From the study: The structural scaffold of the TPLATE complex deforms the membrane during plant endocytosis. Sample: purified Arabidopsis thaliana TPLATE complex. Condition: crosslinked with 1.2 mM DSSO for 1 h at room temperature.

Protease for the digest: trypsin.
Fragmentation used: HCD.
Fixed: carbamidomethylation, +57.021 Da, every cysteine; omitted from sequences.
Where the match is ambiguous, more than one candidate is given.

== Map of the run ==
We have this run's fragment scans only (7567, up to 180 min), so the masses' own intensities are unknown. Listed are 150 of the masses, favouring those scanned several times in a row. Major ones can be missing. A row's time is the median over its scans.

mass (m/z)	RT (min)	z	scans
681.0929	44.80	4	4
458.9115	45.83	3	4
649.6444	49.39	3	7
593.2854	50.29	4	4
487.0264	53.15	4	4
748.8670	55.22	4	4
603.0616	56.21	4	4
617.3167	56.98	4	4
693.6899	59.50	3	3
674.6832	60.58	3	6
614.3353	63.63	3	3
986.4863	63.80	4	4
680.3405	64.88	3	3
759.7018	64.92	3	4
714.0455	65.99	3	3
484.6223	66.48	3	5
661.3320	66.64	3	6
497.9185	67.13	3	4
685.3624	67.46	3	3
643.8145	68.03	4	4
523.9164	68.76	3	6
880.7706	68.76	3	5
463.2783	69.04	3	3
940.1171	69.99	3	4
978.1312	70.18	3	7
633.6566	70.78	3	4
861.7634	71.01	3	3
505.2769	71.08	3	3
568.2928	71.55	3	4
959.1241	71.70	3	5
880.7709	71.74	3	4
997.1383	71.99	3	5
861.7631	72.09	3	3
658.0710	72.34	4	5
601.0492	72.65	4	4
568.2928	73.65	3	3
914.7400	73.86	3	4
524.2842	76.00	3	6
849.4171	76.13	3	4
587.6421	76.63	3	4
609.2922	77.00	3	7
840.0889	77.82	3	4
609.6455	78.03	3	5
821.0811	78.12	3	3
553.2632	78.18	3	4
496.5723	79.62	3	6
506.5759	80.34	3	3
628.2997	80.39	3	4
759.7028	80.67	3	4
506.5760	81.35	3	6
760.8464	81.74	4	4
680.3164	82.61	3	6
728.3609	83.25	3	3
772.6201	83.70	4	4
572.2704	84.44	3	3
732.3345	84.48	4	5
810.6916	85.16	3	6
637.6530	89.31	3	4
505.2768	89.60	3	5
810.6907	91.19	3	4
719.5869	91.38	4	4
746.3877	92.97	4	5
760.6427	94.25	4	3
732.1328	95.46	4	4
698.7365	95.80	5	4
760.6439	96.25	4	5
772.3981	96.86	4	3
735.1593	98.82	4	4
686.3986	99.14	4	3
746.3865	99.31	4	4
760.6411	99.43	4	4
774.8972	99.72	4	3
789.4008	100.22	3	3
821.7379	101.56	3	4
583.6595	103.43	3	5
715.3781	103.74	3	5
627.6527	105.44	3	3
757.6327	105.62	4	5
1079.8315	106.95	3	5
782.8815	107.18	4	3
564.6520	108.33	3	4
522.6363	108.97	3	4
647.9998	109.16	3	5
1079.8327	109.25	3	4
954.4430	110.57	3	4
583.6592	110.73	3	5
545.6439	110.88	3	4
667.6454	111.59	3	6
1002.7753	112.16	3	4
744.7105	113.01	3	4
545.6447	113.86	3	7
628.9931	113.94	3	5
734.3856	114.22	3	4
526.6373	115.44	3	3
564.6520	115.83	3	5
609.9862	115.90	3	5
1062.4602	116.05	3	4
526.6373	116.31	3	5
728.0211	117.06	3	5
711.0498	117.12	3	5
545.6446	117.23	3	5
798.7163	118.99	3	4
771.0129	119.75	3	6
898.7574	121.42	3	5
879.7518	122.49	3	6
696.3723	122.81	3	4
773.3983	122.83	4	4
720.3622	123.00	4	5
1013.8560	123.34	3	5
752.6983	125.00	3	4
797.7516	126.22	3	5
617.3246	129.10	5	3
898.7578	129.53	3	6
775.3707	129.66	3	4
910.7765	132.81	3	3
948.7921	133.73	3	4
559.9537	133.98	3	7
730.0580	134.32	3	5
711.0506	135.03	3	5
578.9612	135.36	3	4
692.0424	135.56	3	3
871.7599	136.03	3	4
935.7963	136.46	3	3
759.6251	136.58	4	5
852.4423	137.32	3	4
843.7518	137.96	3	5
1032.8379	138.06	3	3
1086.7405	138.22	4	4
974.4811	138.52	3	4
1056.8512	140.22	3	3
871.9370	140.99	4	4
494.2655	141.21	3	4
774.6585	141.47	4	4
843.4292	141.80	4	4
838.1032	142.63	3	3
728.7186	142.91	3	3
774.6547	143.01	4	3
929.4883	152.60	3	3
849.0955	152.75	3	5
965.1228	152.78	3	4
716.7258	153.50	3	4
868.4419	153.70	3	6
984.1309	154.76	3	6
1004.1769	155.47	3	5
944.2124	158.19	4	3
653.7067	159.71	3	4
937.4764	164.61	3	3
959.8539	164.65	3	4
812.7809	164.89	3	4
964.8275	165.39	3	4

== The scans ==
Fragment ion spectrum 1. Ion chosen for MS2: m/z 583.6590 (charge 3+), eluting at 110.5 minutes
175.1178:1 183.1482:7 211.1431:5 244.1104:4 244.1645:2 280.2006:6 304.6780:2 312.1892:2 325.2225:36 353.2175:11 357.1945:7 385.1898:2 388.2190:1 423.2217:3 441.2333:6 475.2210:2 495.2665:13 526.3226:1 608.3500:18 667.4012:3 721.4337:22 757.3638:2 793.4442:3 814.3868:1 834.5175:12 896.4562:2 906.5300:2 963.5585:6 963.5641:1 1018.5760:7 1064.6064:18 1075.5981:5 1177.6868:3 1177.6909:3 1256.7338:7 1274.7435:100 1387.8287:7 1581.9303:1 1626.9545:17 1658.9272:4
Candidates: no reliable match

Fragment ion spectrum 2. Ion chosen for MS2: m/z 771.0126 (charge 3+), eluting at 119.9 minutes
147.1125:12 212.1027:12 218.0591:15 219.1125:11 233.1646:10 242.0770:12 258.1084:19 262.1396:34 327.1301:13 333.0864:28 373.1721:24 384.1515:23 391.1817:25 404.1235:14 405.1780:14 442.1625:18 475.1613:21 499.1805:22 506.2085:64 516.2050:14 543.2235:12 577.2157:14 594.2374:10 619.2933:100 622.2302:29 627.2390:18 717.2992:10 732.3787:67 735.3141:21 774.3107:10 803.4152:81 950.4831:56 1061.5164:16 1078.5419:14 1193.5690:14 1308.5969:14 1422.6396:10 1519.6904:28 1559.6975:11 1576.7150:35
Candidates:
* GCDAAFIGPNDDQFAILDEDK [0.99]
Labelled peaks:
ion	m/z
y1	147.1125
y2	262.1396
y3	391.1817
y4	506.2085
y5	619.2933
y6	732.3787
y7	803.4152
y8	950.4831
y9	1078.5419
y10	1193.5690
y11	1308.5969
y12	1422.6396
y13	1519.6904
y14	1576.7150
b2	218.0591
b3	333.0864
b4	404.1235
b5	475.1613
b6	622.2302
b7	735.3141
y3-H2O	373.1721
y9-NH3	1061.5164
y14-NH3	1559.6975
b7-H2O	717.2992
a6	594.2374
int. PN	212.1027
int. AF	219.1125
int. DAA	258.1084
int. PND	327.1301
int. GPND	384.1515
int. DAAF	405.1780

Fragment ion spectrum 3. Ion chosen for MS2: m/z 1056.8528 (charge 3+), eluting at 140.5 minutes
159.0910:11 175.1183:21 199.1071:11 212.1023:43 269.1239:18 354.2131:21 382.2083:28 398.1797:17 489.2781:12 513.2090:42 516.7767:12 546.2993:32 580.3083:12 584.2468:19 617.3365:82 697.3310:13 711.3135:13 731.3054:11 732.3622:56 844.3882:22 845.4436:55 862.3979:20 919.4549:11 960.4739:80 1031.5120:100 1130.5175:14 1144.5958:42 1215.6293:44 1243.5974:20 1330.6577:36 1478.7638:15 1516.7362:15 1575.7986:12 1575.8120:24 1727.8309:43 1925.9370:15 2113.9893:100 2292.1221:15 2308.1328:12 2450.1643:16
Candidates:
* (carb)-ILSDTGMTPGGGIPTPNWDALADIDAGGGVTR [0.25]
Labelled peaks:
ion	m/z
y1	175.1183
y5	489.2781
y6	546.2993
y7	617.3365
y8	732.3622
y9	845.4436
y10	960.4739
y11	1031.5120
y12	1144.5958
y13	1215.6293
y14	1330.6577
y15	1516.7362
y17	1727.8309
y19	1925.9370
b8	862.3979
b12	1130.5175
b13	1243.5974
b8-H2O	844.3882
int. TP	199.1071
int. PN	212.1023
int. PGGG	269.1239
int. PGGGI	382.2083
int. PNW	398.1797
int. PNWD	513.2090
int. PNWDA	584.2468
int. PNWDAL	697.3310
int. PTPNWD	711.3135
W immonium	159.0910

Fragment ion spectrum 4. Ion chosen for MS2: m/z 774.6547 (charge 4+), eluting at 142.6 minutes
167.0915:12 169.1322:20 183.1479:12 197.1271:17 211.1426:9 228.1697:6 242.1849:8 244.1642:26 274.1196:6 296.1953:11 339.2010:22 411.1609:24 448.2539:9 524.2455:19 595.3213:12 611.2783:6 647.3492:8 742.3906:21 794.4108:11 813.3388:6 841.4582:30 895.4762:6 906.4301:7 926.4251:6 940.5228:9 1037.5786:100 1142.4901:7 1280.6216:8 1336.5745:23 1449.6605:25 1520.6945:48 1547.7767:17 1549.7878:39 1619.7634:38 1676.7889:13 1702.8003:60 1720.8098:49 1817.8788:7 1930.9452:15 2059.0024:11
Candidates:
* RSEHISSDTEGHLAVTPLQPVVFFGFPK [0.75]
Labelled peaks:
ion	m/z
y2	244.1642
y4	448.2539
y5	595.3213
y6	742.3906
y7	841.4582
y8	940.5228
y9	1037.5786
b10	1142.4901
b12	1336.5745
b13	1449.6605
b14	1520.6945
b15	1619.7634
b16	1720.8098
b17	1817.8788
b18	1930.9452
b19	2059.0024
b16-H2O	1702.8003
int. PV-CO	169.1322
int. PL-CO	183.1479
int. PV	197.1271
int. PL	211.1426
int. PVV	296.1953
int. PLQ	339.2010
int. PVVFFG	647.3492

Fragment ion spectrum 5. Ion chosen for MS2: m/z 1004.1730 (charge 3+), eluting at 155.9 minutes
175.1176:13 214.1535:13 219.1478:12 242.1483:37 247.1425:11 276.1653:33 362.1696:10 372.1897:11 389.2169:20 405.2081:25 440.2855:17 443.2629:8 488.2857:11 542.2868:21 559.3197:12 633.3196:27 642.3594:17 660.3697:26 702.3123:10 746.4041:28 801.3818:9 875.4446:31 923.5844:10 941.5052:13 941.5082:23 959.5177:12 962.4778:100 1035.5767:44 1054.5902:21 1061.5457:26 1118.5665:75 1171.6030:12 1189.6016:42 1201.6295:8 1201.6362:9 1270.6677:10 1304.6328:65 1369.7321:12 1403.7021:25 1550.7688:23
Candidates:
* QLFVATPTTIECVFVDAGVSEIDIETR [0.99]
Labelled peaks:
ion	m/z
y1	175.1176
y2	276.1653
y3	405.2081
y5	633.3196
y6	746.4041
y7	875.4446
y8	962.4778
y9	1061.5457
y10	1118.5665
y11	1189.6016
y12	1304.6328
y13	1403.7021
y14	1550.7688
b2	242.1483
b3	389.2169
b4	488.2857
b5	559.3197
b6	660.3697
b9	959.5177
b11	1201.6362
y11-H2O	1171.6030
b3-NH3	372.1897
b6-H2O	642.3594
b9-H2O	941.5082
b10-H2O	1054.5902
a2	214.1535
int. FV-CO	219.1478
int. FV	247.1425
int. FVD	362.1696
int. PTTIEC	702.3123

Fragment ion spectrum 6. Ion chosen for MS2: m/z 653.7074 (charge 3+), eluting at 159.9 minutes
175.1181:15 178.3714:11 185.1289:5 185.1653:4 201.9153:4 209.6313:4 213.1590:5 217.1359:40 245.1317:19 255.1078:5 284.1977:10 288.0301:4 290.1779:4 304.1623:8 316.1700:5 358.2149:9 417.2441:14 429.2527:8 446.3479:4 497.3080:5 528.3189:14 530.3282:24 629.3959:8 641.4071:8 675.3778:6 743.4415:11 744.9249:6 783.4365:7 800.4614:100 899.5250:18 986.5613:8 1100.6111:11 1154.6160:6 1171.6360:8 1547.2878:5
Candidates:
* MILAVLFANSVGNVLIER [0.99]
Labelled peaks:
ion	m/z
y1	175.1181
y2	304.1623
y3	417.2441
y4	530.3282
y5	629.3959
y6	743.4415
y7	800.4614
y8	899.5250
y9	986.5613
y10	1100.6111
y11	1171.6360
b2	245.1317
b3	358.2149
b4	429.2527
b5	528.3189
b6	641.4071
y7-NH3	783.4365
y11-NH3	1154.6160
a2	217.1359
int. LA	185.1289
int. VL-CO	185.1653
int. VL	213.1590
int. LAV	284.1977

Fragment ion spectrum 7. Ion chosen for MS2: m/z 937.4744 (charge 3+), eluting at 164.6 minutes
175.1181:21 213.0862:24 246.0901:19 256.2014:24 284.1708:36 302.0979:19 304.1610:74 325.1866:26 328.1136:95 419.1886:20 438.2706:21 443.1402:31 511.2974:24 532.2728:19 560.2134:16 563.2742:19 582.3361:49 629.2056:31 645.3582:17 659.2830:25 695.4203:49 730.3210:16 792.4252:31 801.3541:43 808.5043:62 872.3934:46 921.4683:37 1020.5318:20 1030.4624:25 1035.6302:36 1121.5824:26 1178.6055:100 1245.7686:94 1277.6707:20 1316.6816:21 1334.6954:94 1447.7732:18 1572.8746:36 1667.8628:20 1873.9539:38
Candidates:
* (carb)-AMGDAAVAAAASIGYIGVGTVEFLLDER [0.55]
Labelled peaks:
ion	m/z
y1	175.1181
y2	304.1610
y3	419.1886
y4	532.2728
y5	645.3582
y6	792.4252
y7	921.4683
y8	1020.5318
y9	1121.5824
y10	1178.6055
y11	1277.6707
y12	1334.6954
y13	1447.7732
y15	1667.8628
b2	246.0901
b6	560.2134
b7	659.2830
b8	730.3210
b9	801.3541
b10	872.3934
b12	1030.4624
y12-H2O	1316.6816

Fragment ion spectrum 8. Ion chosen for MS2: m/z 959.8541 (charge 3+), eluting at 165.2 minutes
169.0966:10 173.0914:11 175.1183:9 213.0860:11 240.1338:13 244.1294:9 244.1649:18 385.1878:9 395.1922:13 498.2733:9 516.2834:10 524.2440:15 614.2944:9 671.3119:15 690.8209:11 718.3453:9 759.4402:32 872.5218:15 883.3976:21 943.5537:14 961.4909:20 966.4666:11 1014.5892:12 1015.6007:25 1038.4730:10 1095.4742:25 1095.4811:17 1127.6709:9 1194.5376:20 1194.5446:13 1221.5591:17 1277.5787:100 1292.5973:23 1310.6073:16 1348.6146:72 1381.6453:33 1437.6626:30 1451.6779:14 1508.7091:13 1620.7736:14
Candidates:
* TDLHFPDPDVTAAAVSILAALPAFSLPK [0.90]
Labelled peaks:
ion	m/z
y2	244.1649
y7	759.4402
y8	872.5218
y9	943.5537
y10	1014.5892
y11	1127.6709
b5	614.2944
b9	1038.4730
b13^2	690.8209
b14	1451.6779

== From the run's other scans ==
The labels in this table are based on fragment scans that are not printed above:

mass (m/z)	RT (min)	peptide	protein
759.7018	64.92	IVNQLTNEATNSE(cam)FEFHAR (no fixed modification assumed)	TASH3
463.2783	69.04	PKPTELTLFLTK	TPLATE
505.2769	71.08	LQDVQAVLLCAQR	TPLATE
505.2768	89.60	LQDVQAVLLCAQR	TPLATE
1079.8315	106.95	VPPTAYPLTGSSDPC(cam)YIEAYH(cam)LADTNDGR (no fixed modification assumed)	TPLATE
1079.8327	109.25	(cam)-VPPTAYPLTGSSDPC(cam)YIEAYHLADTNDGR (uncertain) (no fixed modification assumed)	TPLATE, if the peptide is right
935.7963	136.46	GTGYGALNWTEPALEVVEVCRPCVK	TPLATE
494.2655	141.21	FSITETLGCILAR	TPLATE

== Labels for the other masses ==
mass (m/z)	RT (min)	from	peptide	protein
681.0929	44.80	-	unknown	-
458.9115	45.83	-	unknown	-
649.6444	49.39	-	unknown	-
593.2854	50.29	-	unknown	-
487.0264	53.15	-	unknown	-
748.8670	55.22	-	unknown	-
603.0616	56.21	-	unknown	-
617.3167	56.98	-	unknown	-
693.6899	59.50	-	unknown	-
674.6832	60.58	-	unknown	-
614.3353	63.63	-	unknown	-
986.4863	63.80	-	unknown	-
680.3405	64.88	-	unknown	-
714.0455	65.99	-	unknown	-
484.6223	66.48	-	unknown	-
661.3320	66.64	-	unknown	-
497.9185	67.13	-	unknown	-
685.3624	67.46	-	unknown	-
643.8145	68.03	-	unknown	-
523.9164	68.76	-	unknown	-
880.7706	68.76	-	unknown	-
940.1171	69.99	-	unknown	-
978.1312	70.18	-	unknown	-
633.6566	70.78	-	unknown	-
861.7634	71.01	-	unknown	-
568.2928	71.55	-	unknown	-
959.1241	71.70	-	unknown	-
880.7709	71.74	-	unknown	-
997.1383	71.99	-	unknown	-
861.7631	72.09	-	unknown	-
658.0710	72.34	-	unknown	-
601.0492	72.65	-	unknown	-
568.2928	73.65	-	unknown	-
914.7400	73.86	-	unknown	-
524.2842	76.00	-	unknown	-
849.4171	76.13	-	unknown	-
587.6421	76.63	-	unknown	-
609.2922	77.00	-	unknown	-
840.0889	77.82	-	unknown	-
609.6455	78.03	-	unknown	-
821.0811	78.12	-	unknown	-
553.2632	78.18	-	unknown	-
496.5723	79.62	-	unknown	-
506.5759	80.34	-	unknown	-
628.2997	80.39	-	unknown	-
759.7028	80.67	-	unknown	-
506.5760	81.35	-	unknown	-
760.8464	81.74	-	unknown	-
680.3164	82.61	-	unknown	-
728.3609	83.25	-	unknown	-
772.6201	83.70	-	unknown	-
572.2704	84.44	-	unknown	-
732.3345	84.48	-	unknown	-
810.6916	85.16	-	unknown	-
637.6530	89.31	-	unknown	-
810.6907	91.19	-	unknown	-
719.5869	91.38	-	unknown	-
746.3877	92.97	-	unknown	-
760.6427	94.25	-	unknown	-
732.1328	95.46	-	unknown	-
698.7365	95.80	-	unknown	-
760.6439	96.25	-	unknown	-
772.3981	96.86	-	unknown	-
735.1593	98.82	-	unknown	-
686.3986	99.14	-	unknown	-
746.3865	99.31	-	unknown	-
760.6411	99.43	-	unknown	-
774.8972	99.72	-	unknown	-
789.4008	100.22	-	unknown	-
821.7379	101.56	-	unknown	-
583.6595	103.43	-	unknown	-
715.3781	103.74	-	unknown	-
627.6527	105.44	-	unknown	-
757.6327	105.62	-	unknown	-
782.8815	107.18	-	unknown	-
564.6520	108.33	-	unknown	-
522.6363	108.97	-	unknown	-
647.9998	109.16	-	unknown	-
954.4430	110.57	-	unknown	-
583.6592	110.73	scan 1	unknown	-
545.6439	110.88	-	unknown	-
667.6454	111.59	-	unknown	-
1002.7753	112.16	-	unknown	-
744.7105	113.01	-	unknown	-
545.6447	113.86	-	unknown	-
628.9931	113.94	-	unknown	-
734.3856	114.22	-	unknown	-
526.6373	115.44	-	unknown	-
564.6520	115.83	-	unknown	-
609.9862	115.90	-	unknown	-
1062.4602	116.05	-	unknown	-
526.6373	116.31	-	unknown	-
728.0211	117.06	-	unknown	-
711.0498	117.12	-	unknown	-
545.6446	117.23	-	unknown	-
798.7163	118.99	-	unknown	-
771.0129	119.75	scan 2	GCDAAFIGPNDDQFAILDEDK	Transducin/WD40 repeat-like superfamily protein (A0A654FHP1)
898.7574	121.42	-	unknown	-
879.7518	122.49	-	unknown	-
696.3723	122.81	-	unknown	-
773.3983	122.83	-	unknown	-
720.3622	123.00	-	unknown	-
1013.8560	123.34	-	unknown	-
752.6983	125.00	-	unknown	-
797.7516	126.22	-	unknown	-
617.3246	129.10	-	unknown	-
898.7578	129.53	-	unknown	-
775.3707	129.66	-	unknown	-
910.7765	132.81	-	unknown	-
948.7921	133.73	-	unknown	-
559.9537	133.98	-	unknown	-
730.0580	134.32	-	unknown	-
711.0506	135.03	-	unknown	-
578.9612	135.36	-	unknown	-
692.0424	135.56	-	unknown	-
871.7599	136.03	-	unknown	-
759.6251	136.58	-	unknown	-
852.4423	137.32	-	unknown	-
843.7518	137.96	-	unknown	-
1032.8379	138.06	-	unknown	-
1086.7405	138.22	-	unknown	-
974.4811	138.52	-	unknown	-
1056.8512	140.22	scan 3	(carb)-ILSDTGMTPGGGIPTPNWDALADIDAGGGVTR (only a guess)	TASH3, if the peptide is right
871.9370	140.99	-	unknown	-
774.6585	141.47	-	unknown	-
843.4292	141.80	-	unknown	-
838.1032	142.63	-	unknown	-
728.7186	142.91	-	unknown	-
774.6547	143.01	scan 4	RSEHISSDTEGHLAVTPLQPVVFFGFPK (uncertain)	-
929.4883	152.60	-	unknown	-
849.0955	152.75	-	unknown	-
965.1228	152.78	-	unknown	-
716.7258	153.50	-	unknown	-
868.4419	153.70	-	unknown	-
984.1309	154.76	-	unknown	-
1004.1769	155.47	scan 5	QLFVATPTTIECVFVDAGVSEIDIETR	TWD40-2
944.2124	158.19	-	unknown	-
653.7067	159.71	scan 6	MILAVLFANSVGNVLIER	Coatomer subunit zeta (A0A7G2DVM6)
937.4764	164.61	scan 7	(carb)-AMGDAAVAAAASIGYIGVGTVEFLLDER (uncertain)	CAC2, if the peptide is right
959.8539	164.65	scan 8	TDLHFPDPDVTAAAVSILAALPAFSLPK	TPLATE
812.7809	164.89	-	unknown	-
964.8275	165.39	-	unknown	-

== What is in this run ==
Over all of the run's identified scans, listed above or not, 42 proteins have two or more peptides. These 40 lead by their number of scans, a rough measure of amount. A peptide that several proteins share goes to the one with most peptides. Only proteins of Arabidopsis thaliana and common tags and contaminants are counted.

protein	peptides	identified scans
Protein TPLATE (TPLATE, F4J8D3)	38	201
Transducin/WD40 repeat-like superfamily protein (AN1_LOCUS15418, A0A654FHP1)	28	63
Transducin/WD40 repeat-like superfamily protein (TWD40-2, F4KIH8)	25	58
SH3 domain-containing protein (TASH3, F4IL68)	17	35
Calcium-binding EF hand family protein (AN1_LOCUS2300, A0A654ECX6)	13	25
Coatomer subunit zeta (AT9943_LOCUS1327, A0A7G2DVM6)	4	16
hypothetical protein (AXX17_At5g56720, A0A178UDG0)	9	14
Trypsin (P00761, Sus scrofa), a common contaminant	3	12
Uncharacterized protein (C24_LOCUS7997, A0A5S9WZ03)	8	9
Spliceosome-associated protein 130 A (SAP130A, P0DKL4)	7	8
Tubulin alpha-2 chain (TUBA2, B9DGT7) (or a close relative)	6	8
Biotin carboxylase, chloroplastic (CAC2, O04983)	5	8
Acetyl-CoA carboxylase 2 (ACC2, F4I1L3)	6	7
Calcium-binding EF hand family protein (ATEH1, Q9LM78)	5	5
Heat shock 70 kDa protein 4 (HSP70-4, Q9LHA8)	4	5
RAF-like serine/threonine-protein kinase 20 (RAF20, Q9SAJ2)	4	5
Tubulin beta-4 chain (TUBB4, P24636) (or a close relative)	3	5
Glyceraldehyde-3-phosphate dehydrogenase GAPC1, cytosolic (GAPC1, P25858) (or a close relative)	4	4
SUPPRESSOR-OF-WHITE-APRICOT/SURP RNA-binding domain containing protein 1 (SWAP1, O49570)	3	4
Flocculation protein (DUF1296) (At3g07660, Q0WUY5)	3	4
Pre-mRNA-processing-splicing factor 8A (PRP8A, Q9SSD2)	3	3
Protein RRC1 (RRC1, Q9C5J3)	3	3
Keratin, type I cytoskeletal 10 (KRT10, P13645, Homo sapiens), a common contaminant	3	3
Protein kinase domain-containing protein (At1g16270, A0A5S9UQU0)	3	3
Zinc finger CCCH domain-containing protein 4 (At1g07360, Q9LNV5) (or a close relative)	2	3
S-adenosylmethionine synthase 4 (METK4, Q9LUT2) (or a close relative)	2	2
Tubulin beta-7 chain (TUBB7, P29515)	2	2
Transportin-1 (TRN1, Q8H0U4)	2	2
DEAD-box ATP-dependent RNA helicase 37 (RH37, Q84W89)	2	2
Actin-8 (ACT8, Q96293) (or a close relative)	2	2
Heat shock 70 kDa protein 3 (HSP70-3, O65719)	2	2
Methylthioribose-1-phosphate isomerase (At2g05830, Q9ZUG4)	2	2
Protein PAL OF QUIRKY (POQ, Q9LF06)	2	2
Tubulin beta-3 chain (TUBB3, Q9ASR0)	2	2
Protein STABILIZED1 (STA1, Q9ZT71)	2	2
DExH-box ATP-dependent RNA helicase DExH12 (BRR2A, Q9SYP1)	2	2
Heat shock 70 kDa protein 1 (HSP70-1, P22953)	2	2
Polyadenylate-binding protein RBP47B (RBP47B, Q0WW84)	2	2
Transcription regulator (NOT1, F4HVV6)	2	2
EMB2765 (AXX17_At2g35650, A0A178VV92)	2	2